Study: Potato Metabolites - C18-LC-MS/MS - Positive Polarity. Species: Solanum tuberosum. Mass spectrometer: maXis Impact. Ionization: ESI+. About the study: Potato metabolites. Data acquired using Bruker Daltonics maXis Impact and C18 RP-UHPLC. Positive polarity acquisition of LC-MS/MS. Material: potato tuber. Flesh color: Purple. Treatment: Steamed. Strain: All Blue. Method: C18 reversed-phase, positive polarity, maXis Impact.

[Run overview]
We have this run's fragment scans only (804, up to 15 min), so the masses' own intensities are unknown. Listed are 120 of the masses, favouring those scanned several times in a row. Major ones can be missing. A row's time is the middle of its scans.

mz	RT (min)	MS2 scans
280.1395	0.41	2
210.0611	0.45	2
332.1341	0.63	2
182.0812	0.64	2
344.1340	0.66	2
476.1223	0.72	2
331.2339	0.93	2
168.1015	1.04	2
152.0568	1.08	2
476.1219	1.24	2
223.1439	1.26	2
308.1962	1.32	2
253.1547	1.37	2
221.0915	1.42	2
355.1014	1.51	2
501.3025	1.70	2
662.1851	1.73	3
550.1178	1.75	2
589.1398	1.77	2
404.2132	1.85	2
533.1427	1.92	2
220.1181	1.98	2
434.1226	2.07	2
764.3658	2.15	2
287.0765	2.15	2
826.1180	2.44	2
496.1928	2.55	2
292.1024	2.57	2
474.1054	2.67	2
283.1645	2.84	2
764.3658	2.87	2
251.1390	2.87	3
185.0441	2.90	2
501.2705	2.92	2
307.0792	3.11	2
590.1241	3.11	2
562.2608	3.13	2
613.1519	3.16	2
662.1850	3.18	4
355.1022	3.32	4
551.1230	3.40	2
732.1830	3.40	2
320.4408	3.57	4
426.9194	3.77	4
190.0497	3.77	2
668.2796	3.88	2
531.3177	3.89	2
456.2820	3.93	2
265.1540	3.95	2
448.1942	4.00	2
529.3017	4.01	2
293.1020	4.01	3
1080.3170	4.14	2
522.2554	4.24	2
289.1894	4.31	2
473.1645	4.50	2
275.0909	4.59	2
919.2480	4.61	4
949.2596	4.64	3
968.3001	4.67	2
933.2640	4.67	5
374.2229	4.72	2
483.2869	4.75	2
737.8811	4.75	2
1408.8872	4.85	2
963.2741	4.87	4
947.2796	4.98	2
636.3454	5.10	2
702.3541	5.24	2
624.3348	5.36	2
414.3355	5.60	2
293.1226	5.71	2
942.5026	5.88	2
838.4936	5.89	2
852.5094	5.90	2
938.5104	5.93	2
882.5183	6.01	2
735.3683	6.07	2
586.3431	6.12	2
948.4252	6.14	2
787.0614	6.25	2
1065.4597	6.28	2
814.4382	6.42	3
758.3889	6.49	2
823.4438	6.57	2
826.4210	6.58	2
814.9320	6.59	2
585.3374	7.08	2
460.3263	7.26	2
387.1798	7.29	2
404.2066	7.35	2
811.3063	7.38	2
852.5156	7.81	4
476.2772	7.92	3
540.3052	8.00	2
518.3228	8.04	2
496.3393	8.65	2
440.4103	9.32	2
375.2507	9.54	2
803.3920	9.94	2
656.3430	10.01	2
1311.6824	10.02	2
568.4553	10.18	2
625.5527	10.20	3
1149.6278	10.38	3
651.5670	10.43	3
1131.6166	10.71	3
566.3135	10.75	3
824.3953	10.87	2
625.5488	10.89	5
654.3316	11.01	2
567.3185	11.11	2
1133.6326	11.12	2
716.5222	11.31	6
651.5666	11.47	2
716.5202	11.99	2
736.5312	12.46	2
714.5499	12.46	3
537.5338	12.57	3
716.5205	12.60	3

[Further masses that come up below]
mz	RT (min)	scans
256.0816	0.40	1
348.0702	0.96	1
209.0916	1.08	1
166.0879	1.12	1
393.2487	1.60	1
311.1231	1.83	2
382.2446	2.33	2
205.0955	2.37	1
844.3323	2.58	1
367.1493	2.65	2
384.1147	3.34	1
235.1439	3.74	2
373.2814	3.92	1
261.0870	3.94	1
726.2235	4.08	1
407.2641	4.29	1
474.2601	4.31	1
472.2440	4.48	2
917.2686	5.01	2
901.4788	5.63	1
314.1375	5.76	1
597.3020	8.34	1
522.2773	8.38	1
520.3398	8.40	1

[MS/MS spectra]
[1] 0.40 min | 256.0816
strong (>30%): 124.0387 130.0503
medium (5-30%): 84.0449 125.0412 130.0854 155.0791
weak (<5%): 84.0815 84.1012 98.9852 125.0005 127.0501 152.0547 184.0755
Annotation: Tentatively ribosylnicotinic acid, O=C([O-])c1ccc[n+](C2OC(CO)C(O)C2O)c1 (C11H13NO6, [M+H]+).
Peak assignments: 84.0449 = C4H6NO+; 84.0815 = C5H10N+; 124.0387 = C6H6NO2+; 130.0503 = C5H8NO3+
Ranked candidates for C11H13NO6 [M+H]+: ribosylnicotinic acid, O=C([O-])c1ccc[n+](C2OC(CO)C(O)C2O)c1 70%; not listed 30%

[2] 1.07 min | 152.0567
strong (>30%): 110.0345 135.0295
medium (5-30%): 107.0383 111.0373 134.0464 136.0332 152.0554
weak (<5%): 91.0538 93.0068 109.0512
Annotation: C5H5N5O, [M+H]+: guanine or an isomer (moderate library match). Nc1nc(=O)c2[nH]cnc2[nH]1 Alternative with the same formula: Isoguanine (Nc1nc(=O)[nH]c2nc[nH]c12).
Peak assignments: 109.0512 = C4H5N4+; 110.0345 = C4H4N3O+; 134.0464 = C5H4N5+; 135.0295 = C5H3N4O+

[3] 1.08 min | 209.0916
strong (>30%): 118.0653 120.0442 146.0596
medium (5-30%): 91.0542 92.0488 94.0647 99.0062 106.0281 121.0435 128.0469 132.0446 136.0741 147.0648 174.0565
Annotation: Tentative: Kynurenine (C10H12N2O3, [M+H]+), C(C(=O)c1ccccc1N)C(N)C(=O)O, or a close isomer.
Peak assignments: 91.0542 = C7H7+; 92.0488 = C6H6N+; 94.0647 = C6H8N+; 99.0062 = C4H3O3+; 118.0653 = C8H8N+; 120.0442 = C7H6NO+; 132.0446 = C8H6NO+; 136.0741 = C8H10NO+; 146.0596 = C9H8NO+

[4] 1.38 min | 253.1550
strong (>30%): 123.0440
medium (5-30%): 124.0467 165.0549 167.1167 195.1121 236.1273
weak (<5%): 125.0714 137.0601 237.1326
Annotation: Likely N-(4-aminobutyl)-3-(3,4-dihydroxyphenyl)propanimidic acid, NCCCCNC(=O)CCc1ccc(O)c(O)c1 (C13H20N2O3, [M+H]+). Class: Phenols.
Peak assignments: 123.0440 = C7H7O2+ from *Cc1ccc(O)c(O)c1; 137.0601 = C8H9O2+ from *CCc1ccc(O)c(O)c1; 165.0549 = C9H9O3+ from *C(=O)CCc1ccc(O)c(O)c1; 167.1167 = C9H15N2O+; 195.1121 = C10H15N2O2+; 236.1273 = C13H18NO3+
Ranked candidates for C13H20N2O3 [M+H]+: N-(4-aminobutyl)-3-(3,4-dihydroxyphenyl)propanimidic acid, NCCCCNC(=O)CCc1ccc(O)c(O)c1 72%; not listed 28%

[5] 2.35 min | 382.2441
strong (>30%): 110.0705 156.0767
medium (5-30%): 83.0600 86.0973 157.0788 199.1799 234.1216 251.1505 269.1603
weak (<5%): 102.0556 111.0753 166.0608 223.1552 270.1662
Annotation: [M+H]+ of C18H31N5O4; a weak lead is CCC(C)C(NC(=O)C(N)CC(C)C)C(=O)NC(Cc1cnc[nH]1)C(=O)O or something close to it.
Peak assignments: 83.0600 = C4H7N2+; 86.0973 = C5H12N+; 102.0556 = C4H8NO2+; 110.0705 = C5H8N3+; 156.0767 = C6H10N3O2+; 166.0608 = C7H8N3O2+; 199.1799 = C11H23N2O+; 234.1216 = C12H16N3O2+; 251.1505 = C12H19N4O2+; 269.1603 = C12H21N4O3+

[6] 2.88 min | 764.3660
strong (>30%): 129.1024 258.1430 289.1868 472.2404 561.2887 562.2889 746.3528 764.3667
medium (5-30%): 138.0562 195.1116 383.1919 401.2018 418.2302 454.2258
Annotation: [M+H]+ of C31H53N7O15; a weak lead is CC(=O)NC1C(O)OC(CO)C(O)C1OC(C)C(=O)NC(C)C(=O)NC(CCC(=O)NC(CCCCN)C(=O)NC(C)C(=O)NC(C)C(=O)O)C(=O)O or something close to it.
Peak assignments: 195.1116 = C10H15N2O2+; 289.1868 = C12H25N4O4+; 746.3528 = C31H52N7O14+; 764.3667 = C31H54N7O15+ precursor

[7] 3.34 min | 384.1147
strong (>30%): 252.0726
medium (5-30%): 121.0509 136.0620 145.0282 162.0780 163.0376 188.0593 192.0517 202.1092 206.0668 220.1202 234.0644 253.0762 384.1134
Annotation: Formula C14H17N5O8, ion [M+H]+. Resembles S-N6-succinyladenosine (O=C(O)CC(Nc1ncnc2c1ncn2C1OC(CO)C(O)C1O)C(=O)O) but not peak for peak; possibly an isomer.
Peak assignments: 136.0620 = C5H6N5+; 162.0780 = C7H8N5+; 192.0517 = C7H6N5O2+; 252.0726 = C9H10N5O4+; 384.1134 = C14H18N5O8+ precursor

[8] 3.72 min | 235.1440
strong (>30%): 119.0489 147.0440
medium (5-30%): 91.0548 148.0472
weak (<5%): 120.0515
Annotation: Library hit: Coumaroyl putrescin; C13H18N2O2; [M+H]+; C(=CC(=O)NCCCCN)c1ccc(O)cc1.
Peak assignments: 91.0548 = C7H7+ benzyl/tropylium; 119.0489 = C8H7O+ from *C=Cc1ccc(O)cc1; 147.0440 = C9H7O2+ coumaroyl acylium

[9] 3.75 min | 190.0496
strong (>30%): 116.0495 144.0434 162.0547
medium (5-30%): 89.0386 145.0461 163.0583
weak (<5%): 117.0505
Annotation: Likely Kynurenic acid, O=C(O)c1cc(=O)c2ccccc2[nH]1 (C10H7NO3, [M+H]+).
Peak assignments: 89.0386 = C7H5+; 116.0495 = C8H6N+; 144.0434 = C9H6NO+; 162.0547 = C9H8NO2+
Ranked candidates for C10H7NO3 [M+H]+: Kynurenic acid, O=C(O)c1cc(=O)c2ccccc2[nH]1 77%; 8-hydroxy-2-quinolinecarboxylic acid, O=C(O)c1ccc2cccc(O)c2n1 5%; not listed 18%

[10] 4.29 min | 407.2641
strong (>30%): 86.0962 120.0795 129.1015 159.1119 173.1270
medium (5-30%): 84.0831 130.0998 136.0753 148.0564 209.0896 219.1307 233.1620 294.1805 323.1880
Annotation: [M+H]+ of C21H34N4O4; a weak lead is isoleucylphenylalanyllysine, CCC(C)C(N)C(=O)NC(Cc1ccccc1)C(=O)NC(CCCCN)C(=O)O or something close to it. A better scan would help confirm this.
Peak assignments: 86.0962 = C5H12N+; 120.0795 = C8H10N+; 136.0753 = C8H10NO+; 159.1119 = C7H15N2O2+; 173.1270 = C8H17N2O2+; 294.1805 = C15H24N3O3+; 323.1880 = C19H23N4O+

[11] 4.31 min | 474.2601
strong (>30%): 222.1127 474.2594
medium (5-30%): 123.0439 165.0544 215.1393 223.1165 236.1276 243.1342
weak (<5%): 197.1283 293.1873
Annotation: [M+H]+ of C25H35N3O6; probably Di-dihydrocaffeoyl spermidine, O=C(CCc1ccc(O)c(O)c1)NCCCCNCCCNC(=O)CCc1ccc(O)c(O)c1 or a near isomer.
Peak assignments: 123.0439 = C7H7O2+; 165.0544 = C9H9O3+; 215.1393 = C10H19N2O3+; 222.1127 = C12H16NO3+; 236.1276 = C13H18NO3+; 243.1342 = C11H19N2O4+; 474.2594 = C25H36N3O6+ precursor
Ranked candidates for C25H35N3O6 [M+H]+: Di-dihydrocaffeoyl spermidine, O=C(CCc1ccc(O)c(O)c1)NCCCCNCCCNC(=O)CCc1ccc(O)c(O)c1 46%; NCCCCN(CCCNC(=O)CCc1ccc(O)c(O)c1)C(=O)CCc1ccc(O)c(O)c1 9%; NCCCN(CCCCNC(=O)CCc1ccc(O)c(O)c1)C(=O)CCc1ccc(O)c(O)c1 7%; NCCCNCCCCN(C(=O)CCc1ccc(O)c(O)c1)C(=O)CCc1ccc(O)c(O)c1 3%; not listed 35%

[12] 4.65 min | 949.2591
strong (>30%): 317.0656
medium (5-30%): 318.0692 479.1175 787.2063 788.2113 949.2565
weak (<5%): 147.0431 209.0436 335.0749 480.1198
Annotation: [M]+ of C43H49O24; a weak lead is COc1cc(-c2[o+]c3cc(O)cc(OC4OC(CO)C(O)C(O)C4O)c3cc2OC2OC(COC3OC(C)C(OC(=O)C=Cc4ccc(O)c(O)c4)C(O)C3O)C(O)C(O)C2O)cc(O)c1O or something close to it.
Peak assignments: 147.0431 = C9H7O2+; 209.0436 = C10H9O5+; 317.0656 = C16H13O7+; 335.0749 = C16H15O8+; 479.1175 = C22H23O12+; 787.2063 = C37H39O19+; 949.2565 = C43H49O24+ precursor
Ranked candidates for C43H49O24 [M]+: COc1cc(-c2[o+]c3cc(O)cc(OC4OC(CO)C(O)C(O)C4O)c3cc2OC2OC(COC3OC(C)C(OC(=O)C=Cc4ccc(O)c(O)c4)C(O)C3O)C(O)C(O)C2O)cc(O)c1O 38%; COc1cc(-c2[o+]c3cc(O)cc(OC4OC(CO)C(O)C(O)C4O)c3cc2OC2OC(COC3OC(C)C(O)C(O)C3O)C(O)C(OC(=O)C=Cc3ccc(O)c(O)c3)C2O)cc(O)c1O 6%; not listed 56%

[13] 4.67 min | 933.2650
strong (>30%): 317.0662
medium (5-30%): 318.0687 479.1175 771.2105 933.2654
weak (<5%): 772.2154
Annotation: [M]+ of Petunidin-3-coumaroyl rutinoside-5-glucoside (C43H49O23); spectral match. O(C(=O)C=Cc1ccc(O)cc1)C1C(C)OC(OCC2OC(Oc3cc4c(OC5OC(CO)C(O)C(O)C5O)cc(O)cc4[o+]c3-c3cc(O)c(O)c(OC)c3)C(O)C(O)C2O)C(O)C1O No standard was run, so an isomer is possible.
Peak assignments: 317.0662 = C16H13O7+; 479.1175 = C22H23O12+; 771.2105 = C37H39O18+; 933.2654 = C43H49O23+ precursor

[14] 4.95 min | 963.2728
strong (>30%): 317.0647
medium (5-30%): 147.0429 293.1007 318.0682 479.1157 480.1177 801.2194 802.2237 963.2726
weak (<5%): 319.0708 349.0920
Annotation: [M]+ of C44H51O24; a weak lead is COc1cc(C=CC(=O)OC2C(C)OC(OCC3OC(Oc4cc5c(OC6OC(CO)C(O)C(O)C6O)cc(O)cc5[o+]c4-c4cc(O)c(O)c(OC)c4)C(O)C(O)C3O)C(O)C2O)ccc1O or something close to it.
Peak assignments: 147.0429 = C9H7O2+; 293.1007 = C15H17O6+; 317.0647 = C16H13O7+; 801.2194 = C38H41O19+; 963.2726 = C44H51O24+ precursor
Ranked candidates for C44H51O24 [M]+: COc1cc(C=CC(=O)OC2C(C)OC(OCC3OC(Oc4cc5c(OC6OC(CO)C(O)C(O)C6O)cc(O)cc5[o+]c4-c4cc(O)c(O)c(OC)c4)C(O)C(O)C3O)C(O)C2O)ccc1O 33%; COc1ccc(C=CC(=O)OC2C(C)OC(OCC3OC(Oc4cc5c(OC6OC(CO)C(O)C(O)C6O)cc(O)cc5[o+]c4-c4cc(O)c(O)c(OC)c4)C(O)C(O)C3O)C(O)C2O)cc1O 4%; COc1cc(C=CC(=O)OC2C(O)C(C)OC(OC3C(CO)OC(Oc4cc5c(OC6OC(CO)C(O)C(O)C6O)cc(O)cc5[o+]c4-c4cc(O)c(O)c(OC)c4)C(O)C3O)C2O)ccc1O 4%; not listed 59%

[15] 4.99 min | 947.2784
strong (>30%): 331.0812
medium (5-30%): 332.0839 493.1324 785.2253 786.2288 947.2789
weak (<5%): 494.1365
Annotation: [M]+ of C44H51O23; a weak lead is Malvidin-3-(p-coumaroyl)-rutinoside-5-glucoside, COc1cc(-c2[o+]c3cc(O)cc(OC4OC(CO)C(O)C(O)C4O)c3cc2OC2OC(COC3OC(C)C(OC(=O)C=Cc4ccc(O)cc4)C(O)C3O)C(O)C(O)C2O)cc(OC)c1O or something close to it.
Peak assignments: 331.0812 = C17H15O7+; 493.1324 = C23H25O12+; 785.2253 = C38H41O18+; 947.2789 = C44H51O23+ precursor

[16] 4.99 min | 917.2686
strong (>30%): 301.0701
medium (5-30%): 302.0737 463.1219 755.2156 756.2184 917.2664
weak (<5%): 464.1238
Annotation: Level 2: C43H49O22 | [M]+ | COc1cc(-c2[o+]c3cccc(OC4OC(CO)C(O)C(O)C4O)c3cc2OC2OC(COC3OC(C)C(OC(=O)C=Cc4ccc(O)cc4)C(O)C3O)C(O)C(O)C2O)cc(O)c1O Stereochemistry is not determined.
Peak assignments: 301.0701 = C16H13O6+; 463.1219 = C22H23O11+; 755.2156 = C37H39O17+; 917.2664 = C43H49O22+ precursor

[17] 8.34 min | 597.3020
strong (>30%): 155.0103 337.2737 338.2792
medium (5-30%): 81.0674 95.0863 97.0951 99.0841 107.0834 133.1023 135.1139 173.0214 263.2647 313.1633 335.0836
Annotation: Tentatively the lipid LPI 18:2 (C27H49O12P, [M+H]+).
Peak assignments: 95.0863 = C7H11+; 133.1023 = C10H13+; 155.0103 = C3H8O5P+; 313.1633 = C16H25O6+; 337.2737 = C21H37O3+

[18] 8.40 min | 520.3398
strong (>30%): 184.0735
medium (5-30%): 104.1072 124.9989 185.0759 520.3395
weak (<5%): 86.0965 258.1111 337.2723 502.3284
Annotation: lysophosphatidylcholine; LPC 18:2; C26H50NO7P; [M+H]+.
Peak assignments: 86.0965 = C5H12N+; 104.1072 = C5H14NO+; 124.9989 = C2H6O4P+; 184.0735 = C5H15NO4P+; 502.3284 = C26H49NO6P+; 520.3395 = C26H51NO7P+ precursor

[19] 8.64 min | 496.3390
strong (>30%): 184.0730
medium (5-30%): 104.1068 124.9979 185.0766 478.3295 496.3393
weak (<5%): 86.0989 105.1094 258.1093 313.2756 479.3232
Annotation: lysophosphatidylcholine; LPC 16:0; C24H50NO7P; [M+H]+.
Peak assignments: 104.1068 = C5H14NO+; 184.0730 = C5H15NO4P+; 478.3295 = C24H49NO6P+; 496.3393 = C24H51NO7P+ precursor

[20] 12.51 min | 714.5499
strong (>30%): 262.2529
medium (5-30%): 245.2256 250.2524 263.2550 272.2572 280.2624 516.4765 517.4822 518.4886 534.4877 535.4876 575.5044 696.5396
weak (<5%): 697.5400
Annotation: Tentatively the lipid HexCer 34:2;O3 (C40H75NO9, [M+H]+).
Peak assignments: 245.2256 = C18H29+; 250.2524 = C17H32N+; 262.2529 = C18H32N+; 272.2572 = C16H34NO2+; 280.2624 = C18H34NO+; 516.4765 = C34H62NO2+; 518.4886 = C34H64NO2+; 534.4877 = C34H64NO3+; 535.4876 = C38H63O+; 575.5044 = C37H67O4+; 696.5396 = C40H74NO8+

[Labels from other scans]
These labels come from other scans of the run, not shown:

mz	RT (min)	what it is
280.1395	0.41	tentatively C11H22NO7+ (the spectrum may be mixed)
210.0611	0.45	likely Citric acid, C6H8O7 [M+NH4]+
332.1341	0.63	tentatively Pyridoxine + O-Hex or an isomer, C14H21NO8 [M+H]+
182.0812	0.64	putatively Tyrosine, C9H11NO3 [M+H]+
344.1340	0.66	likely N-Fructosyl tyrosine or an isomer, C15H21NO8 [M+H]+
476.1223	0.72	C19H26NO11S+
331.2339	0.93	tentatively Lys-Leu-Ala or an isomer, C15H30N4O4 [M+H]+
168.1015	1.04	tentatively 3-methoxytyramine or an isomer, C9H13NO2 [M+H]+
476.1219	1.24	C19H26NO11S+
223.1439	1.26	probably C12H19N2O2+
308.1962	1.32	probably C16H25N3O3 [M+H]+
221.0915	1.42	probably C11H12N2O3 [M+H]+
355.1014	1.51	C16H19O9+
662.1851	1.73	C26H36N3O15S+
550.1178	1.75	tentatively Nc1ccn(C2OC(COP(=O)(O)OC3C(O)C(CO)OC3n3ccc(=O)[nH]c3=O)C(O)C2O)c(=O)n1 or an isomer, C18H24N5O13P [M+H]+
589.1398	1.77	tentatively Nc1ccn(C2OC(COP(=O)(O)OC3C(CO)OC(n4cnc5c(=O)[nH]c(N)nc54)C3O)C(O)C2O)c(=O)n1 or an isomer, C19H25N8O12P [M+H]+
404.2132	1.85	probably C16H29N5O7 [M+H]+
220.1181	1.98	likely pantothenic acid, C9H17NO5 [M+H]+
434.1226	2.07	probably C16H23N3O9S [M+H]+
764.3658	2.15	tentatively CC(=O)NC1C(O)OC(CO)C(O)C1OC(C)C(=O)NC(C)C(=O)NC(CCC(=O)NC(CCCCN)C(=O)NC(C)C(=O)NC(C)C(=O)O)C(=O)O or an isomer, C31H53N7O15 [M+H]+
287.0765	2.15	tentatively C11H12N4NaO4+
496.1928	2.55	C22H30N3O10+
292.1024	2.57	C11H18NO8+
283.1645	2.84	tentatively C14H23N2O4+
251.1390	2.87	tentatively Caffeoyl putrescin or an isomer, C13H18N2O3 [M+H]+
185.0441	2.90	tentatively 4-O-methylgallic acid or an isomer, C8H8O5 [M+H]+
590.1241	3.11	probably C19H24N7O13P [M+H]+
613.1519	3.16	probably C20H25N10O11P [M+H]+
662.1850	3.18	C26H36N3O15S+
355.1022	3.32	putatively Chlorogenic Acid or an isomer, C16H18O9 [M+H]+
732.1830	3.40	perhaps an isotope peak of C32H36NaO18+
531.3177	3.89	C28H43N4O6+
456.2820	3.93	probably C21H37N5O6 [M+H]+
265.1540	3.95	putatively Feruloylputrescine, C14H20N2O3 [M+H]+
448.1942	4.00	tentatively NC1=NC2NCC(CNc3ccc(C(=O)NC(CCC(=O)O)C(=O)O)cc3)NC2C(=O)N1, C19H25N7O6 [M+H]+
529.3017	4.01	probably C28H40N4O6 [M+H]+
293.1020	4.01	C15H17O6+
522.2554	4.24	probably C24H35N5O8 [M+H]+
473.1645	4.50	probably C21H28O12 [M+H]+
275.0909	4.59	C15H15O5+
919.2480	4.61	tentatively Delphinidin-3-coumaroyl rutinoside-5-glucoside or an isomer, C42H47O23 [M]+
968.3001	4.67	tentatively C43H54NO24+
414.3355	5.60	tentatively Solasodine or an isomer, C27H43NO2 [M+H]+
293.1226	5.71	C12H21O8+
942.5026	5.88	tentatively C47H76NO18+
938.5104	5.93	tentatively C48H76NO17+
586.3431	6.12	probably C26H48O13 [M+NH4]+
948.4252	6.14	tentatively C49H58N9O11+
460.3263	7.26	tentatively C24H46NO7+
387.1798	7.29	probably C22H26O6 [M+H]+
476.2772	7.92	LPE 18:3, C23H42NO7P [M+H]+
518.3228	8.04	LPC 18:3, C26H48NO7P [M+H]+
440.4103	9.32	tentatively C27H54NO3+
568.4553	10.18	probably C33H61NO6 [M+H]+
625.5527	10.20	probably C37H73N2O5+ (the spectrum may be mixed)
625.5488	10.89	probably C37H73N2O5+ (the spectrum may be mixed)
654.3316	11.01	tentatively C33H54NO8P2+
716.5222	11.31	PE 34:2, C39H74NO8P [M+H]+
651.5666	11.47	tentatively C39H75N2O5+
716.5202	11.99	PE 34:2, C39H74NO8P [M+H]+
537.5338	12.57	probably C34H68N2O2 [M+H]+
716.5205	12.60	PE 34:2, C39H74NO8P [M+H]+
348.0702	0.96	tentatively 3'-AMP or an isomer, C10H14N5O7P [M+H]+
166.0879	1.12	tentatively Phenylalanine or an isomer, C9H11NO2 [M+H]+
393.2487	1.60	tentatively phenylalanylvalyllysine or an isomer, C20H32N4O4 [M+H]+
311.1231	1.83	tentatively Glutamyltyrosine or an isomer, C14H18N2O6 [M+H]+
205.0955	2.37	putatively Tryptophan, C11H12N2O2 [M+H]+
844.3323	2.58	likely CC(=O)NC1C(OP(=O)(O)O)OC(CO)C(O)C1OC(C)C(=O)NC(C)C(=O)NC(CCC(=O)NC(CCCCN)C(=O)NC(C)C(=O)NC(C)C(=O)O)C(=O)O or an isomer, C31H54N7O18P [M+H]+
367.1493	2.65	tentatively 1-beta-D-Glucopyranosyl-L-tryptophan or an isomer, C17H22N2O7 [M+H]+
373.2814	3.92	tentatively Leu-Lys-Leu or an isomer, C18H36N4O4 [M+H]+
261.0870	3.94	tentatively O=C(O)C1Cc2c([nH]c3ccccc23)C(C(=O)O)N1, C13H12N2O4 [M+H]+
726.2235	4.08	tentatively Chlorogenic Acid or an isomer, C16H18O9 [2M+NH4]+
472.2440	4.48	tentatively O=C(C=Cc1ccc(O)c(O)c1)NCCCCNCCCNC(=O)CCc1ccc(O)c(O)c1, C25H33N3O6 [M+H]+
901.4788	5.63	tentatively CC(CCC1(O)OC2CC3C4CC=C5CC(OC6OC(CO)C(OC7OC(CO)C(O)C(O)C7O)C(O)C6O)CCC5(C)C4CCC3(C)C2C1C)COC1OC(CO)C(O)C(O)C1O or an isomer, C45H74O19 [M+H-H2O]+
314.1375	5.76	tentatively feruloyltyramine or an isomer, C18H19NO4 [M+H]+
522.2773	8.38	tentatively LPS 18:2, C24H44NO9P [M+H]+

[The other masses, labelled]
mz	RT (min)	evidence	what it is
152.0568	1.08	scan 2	tentatively guanine or an isomer, C5H5N5O [M+H]+
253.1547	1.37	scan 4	likely N-(4-aminobutyl)-3-(3,4-dihydroxyphenyl)propanimidic acid, C13H20N2O3 [M+H]+
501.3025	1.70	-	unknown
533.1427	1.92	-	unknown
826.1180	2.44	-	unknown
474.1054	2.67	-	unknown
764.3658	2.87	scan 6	tentatively CC(=O)NC1C(O)OC(CO)C(O)C1OC(C)C(=O)NC(C)C(=O)NC(CCC(=O)NC(CCCCN)C(=O)NC(C)C(=O)NC(C)C(=O)O)C(=O)O or an isomer, C31H53N7O15 [M+H]+
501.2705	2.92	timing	probably [2M+H]+ of the molecule that gives 251.1390 (tentatively Caffeoyl putrescin or an isomer)
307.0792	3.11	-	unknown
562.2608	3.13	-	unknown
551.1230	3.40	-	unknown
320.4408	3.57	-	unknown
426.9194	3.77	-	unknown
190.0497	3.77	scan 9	likely Kynurenic acid, C10H7NO3 [M+H]+
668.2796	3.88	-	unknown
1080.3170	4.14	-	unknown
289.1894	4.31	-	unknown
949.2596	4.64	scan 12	tentatively COc1cc(-c2[o+]c3cc(O)cc(OC4OC(CO)C(O)C(O)C4O)c3cc2OC2OC(COC3OC(C)C(OC(=O)C=Cc4ccc(O)c(O)c4)C(O)C3O)C(O)C(O)C2O)cc(O)c1O or an isomer, C43H49O24 [M]+
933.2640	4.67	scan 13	putatively Petunidin-3-coumaroyl rutinoside-5-glucoside or an isomer, C43H49O23 [M]+
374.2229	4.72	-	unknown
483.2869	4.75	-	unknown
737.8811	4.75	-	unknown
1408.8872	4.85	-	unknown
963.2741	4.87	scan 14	tentatively COc1cc(C=CC(=O)OC2C(C)OC(OCC3OC(Oc4cc5c(OC6OC(CO)C(O)C(O)C6O)cc(O)cc5[o+]c4-c4cc(O)c(O)c(OC)c4)C(O)C(O)C3O)C(O)C2O)ccc1O or an isomer, C44H51O24 [M]+
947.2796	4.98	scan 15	tentatively Malvidin-3-(p-coumaroyl)-rutinoside-5-glucoside or an isomer, C44H51O23 [M]+
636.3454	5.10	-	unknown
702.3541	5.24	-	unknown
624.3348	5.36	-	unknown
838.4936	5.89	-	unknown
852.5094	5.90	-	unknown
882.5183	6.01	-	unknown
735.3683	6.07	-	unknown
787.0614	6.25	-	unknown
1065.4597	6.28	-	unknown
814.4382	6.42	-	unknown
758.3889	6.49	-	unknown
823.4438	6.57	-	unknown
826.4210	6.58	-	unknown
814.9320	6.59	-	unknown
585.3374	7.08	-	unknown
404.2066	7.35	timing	probably [M+NH4]+ of the molecule that gives 387.1798 (C22H26O6)
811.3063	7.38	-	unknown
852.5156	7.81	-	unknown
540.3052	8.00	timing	probably [M+Na]+ of the molecule that gives 518.3228 (LPC 18:3)
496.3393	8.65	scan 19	LPC 16:0, C24H50NO7P [M+H]+
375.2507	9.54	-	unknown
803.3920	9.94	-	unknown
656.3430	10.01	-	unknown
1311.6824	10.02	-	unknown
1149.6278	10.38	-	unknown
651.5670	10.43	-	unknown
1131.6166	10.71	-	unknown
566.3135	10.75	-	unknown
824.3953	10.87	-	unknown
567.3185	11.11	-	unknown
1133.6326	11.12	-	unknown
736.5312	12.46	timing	probably [M+Na]+ of the molecule that gives 714.5499 (tentatively HexCer 34:2;O3)
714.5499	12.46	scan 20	tentatively HexCer 34:2;O3, C40H75NO9 [M+H]+
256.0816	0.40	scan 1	tentatively ribosylnicotinic acid, C11H13NO6 [M+H]+
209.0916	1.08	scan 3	tentatively Kynurenine or an isomer, C10H12N2O3 [M+H]+
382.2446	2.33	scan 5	tentatively CCC(C)C(NC(=O)C(N)CC(C)C)C(=O)NC(Cc1cnc[nH]1)C(=O)O or an isomer, C18H31N5O4 [M+H]+
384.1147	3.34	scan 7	tentatively S-N6-succinyladenosine or an isomer, C14H17N5O8 [M+H]+
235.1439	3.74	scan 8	putatively Coumaroyl putrescin, C13H18N2O2 [M+H]+
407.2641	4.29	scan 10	tentatively isoleucylphenylalanyllysine or an isomer, C21H34N4O4 [M+H]+
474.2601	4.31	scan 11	likely Di-dihydrocaffeoyl spermidine or an isomer, C25H35N3O6 [M+H]+
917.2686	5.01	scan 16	putatively COc1cc(-c2[o+]c3cccc(OC4OC(CO)C(O)C(O)C4O)c3cc2OC2OC(COC3OC(C)C(OC(=O)C=Cc4ccc(O)cc4)C(O)C3O)C(O)C(O)C2O)cc(O)c1O or an isomer, C43H49O22 [M]+
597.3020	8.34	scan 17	tentatively LPI 18:2, C27H49O12P [M+H]+
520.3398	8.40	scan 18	LPC 18:2, C26H50NO7P [M+H]+

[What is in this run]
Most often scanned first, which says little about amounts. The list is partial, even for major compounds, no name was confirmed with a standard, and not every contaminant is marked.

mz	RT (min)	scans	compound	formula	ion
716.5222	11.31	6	PE 34:2	C39H74NO8P	[M+H]+
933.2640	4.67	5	putatively Petunidin-3-coumaroyl rutinoside-5-glucoside or an isomer	C43H49O23	[M]+
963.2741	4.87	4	tentatively COc1cc(C=CC(=O)OC2C(C)OC(OCC3OC(Oc4cc5c(OC6OC(CO)C(O)C(O)C6O)cc(O)cc5[o+]c4-c4cc(O)c(O)c(OC)c4)C(O)C(O)C3O)C(O)C2O)ccc1O or an isomer	C44H51O24	[M]+
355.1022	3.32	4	putatively Chlorogenic Acid or an isomer	C16H18O9	[M+H]+
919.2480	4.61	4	tentatively Delphinidin-3-coumaroyl rutinoside-5-glucoside or an isomer	C42H47O23	[M]+
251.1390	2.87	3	tentatively Caffeoyl putrescin or an isomer	C13H18N2O3	[M+H]+
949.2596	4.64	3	tentatively COc1cc(-c2[o+]c3cc(O)cc(OC4OC(CO)C(O)C(O)C4O)c3cc2OC2OC(COC3OC(C)C(OC(=O)C=Cc4ccc(O)c(O)c4)C(O)C3O)C(O)C(O)C2O)cc(O)c1O or an isomer	C43H49O24	[M]+
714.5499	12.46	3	tentatively HexCer 34:2;O3	C40H75NO9	[M+H]+
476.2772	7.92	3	LPE 18:3	C23H42NO7P	[M+H]+
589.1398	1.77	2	tentatively Nc1ccn(C2OC(COP(=O)(O)OC3C(CO)OC(n4cnc5c(=O)[nH]c(N)nc54)C3O)C(O)C2O)c(=O)n1 or an isomer	C19H25N8O12P	[M+H]+
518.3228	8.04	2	LPC 18:3	C26H48NO7P	[M+H]+
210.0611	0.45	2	likely Citric acid	C6H8O7	[M+NH4]+
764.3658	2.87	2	tentatively CC(=O)NC1C(O)OC(CO)C(O)C1OC(C)C(=O)NC(C)C(=O)NC(CCC(=O)NC(CCCCN)C(=O)NC(C)C(=O)NC(C)C(=O)O)C(=O)O or an isomer	C31H53N7O15	[M+H]+
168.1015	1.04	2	tentatively 3-methoxytyramine or an isomer	C9H13NO2	[M+H]+
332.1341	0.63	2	tentatively Pyridoxine + O-Hex or an isomer	C14H21NO8	[M+H]+
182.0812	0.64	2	putatively Tyrosine	C9H11NO3	[M+H]+
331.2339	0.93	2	tentatively Lys-Leu-Ala or an isomer	C15H30N4O4	[M+H]+
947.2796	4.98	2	tentatively Malvidin-3-(p-coumaroyl)-rutinoside-5-glucoside or an isomer	C44H51O23	[M]+
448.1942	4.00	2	tentatively NC1=NC2NCC(CNc3ccc(C(=O)NC(CCC(=O)O)C(=O)O)cc3)NC2C(=O)N1	C19H25N7O6	[M+H]+
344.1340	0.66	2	likely N-Fructosyl tyrosine or an isomer	C15H21NO8	[M+H]+
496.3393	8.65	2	LPC 16:0	C24H50NO7P	[M+H]+
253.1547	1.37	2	likely N-(4-aminobutyl)-3-(3,4-dihydroxyphenyl)propanimidic acid	C13H20N2O3	[M+H]+
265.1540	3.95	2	putatively Feruloylputrescine	C14H20N2O3	[M+H]+
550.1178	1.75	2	tentatively Nc1ccn(C2OC(COP(=O)(O)OC3C(O)C(CO)OC3n3ccc(=O)[nH]c3=O)C(O)C2O)c(=O)n1 or an isomer	C18H24N5O13P	[M+H]+
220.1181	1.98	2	likely pantothenic acid	C9H17NO5	[M+H]+
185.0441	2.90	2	tentatively 4-O-methylgallic acid or an isomer	C8H8O5	[M+H]+
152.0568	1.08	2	tentatively guanine or an isomer	C5H5N5O	[M+H]+
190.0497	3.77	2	likely Kynurenic acid	C10H7NO3	[M+H]+
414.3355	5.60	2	tentatively Solasodine or an isomer	C27H43NO2	[M+H]+
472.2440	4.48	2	tentatively O=C(C=Cc1ccc(O)c(O)c1)NCCCCNCCCNC(=O)CCc1ccc(O)c(O)c1	C25H33N3O6	[M+H]+
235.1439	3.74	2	putatively Coumaroyl putrescin	C13H18N2O2	[M+H]+
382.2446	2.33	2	tentatively CCC(C)C(NC(=O)C(N)CC(C)C)C(=O)NC(Cc1cnc[nH]1)C(=O)O or an isomer	C18H31N5O4	[M+H]+
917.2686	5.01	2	putatively COc1cc(-c2[o+]c3cccc(OC4OC(CO)C(O)C(O)C4O)c3cc2OC2OC(COC3OC(C)C(OC(=O)C=Cc4ccc(O)cc4)C(O)C3O)C(O)C(O)C2O)cc(O)c1O or an isomer	C43H49O22	[M]+
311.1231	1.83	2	tentatively Glutamyltyrosine or an isomer	C14H18N2O6	[M+H]+
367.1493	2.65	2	tentatively 1-beta-D-Glucopyranosyl-L-tryptophan or an isomer	C17H22N2O7	[M+H]+
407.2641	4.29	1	tentatively isoleucylphenylalanyllysine or an isomer	C21H34N4O4	[M+H]+
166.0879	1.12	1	tentatively Phenylalanine or an isomer	C9H11NO2	[M+H]+
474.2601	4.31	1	likely Di-dihydrocaffeoyl spermidine or an isomer	C25H35N3O6	[M+H]+
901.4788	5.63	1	tentatively CC(CCC1(O)OC2CC3C4CC=C5CC(OC6OC(CO)C(OC7OC(CO)C(O)C(O)C7O)C(O)C6O)CCC5(C)C4CCC3(C)C2C1C)COC1OC(CO)C(O)C(O)C1O or an isomer	C45H74O19	[M+H-H2O]+
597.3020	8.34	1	tentatively LPI 18:2	C27H49O12P	[M+H]+
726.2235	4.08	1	tentatively Chlorogenic Acid or an isomer	C16H18O9	[2M+NH4]+
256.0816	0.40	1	tentatively ribosylnicotinic acid	C11H13NO6	[M+H]+
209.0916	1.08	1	tentatively Kynurenine or an isomer	C10H12N2O3	[M+H]+
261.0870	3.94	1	tentatively O=C(O)C1Cc2c([nH]c3ccccc23)C(C(=O)O)N1	C13H12N2O4	[M+H]+
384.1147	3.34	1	tentatively S-N6-succinyladenosine or an isomer	C14H17N5O8	[M+H]+
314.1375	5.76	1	tentatively feruloyltyramine or an isomer	C18H19NO4	[M+H]+
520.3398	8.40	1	LPC 18:2	C26H50NO7P	[M+H]+
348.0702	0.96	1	tentatively 3'-AMP or an isomer	C10H14N5O7P	[M+H]+
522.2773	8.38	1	tentatively LPS 18:2	C24H44NO9P	[M+H]+
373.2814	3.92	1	tentatively Leu-Lys-Leu or an isomer	C18H36N4O4	[M+H]+
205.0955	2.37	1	putatively Tryptophan	C11H12N2O2	[M+H]+
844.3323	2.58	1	likely CC(=O)NC1C(OP(=O)(O)O)OC(CO)C(O)C1OC(C)C(=O)NC(C)C(=O)NC(CCC(=O)NC(CCCCN)C(=O)NC(C)C(=O)NC(C)C(=O)O)C(=O)O or an isomer	C31H54N7O18P	[M+H]+
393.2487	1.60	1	tentatively phenylalanylvalyllysine or an isomer	C20H32N4O4	[M+H]+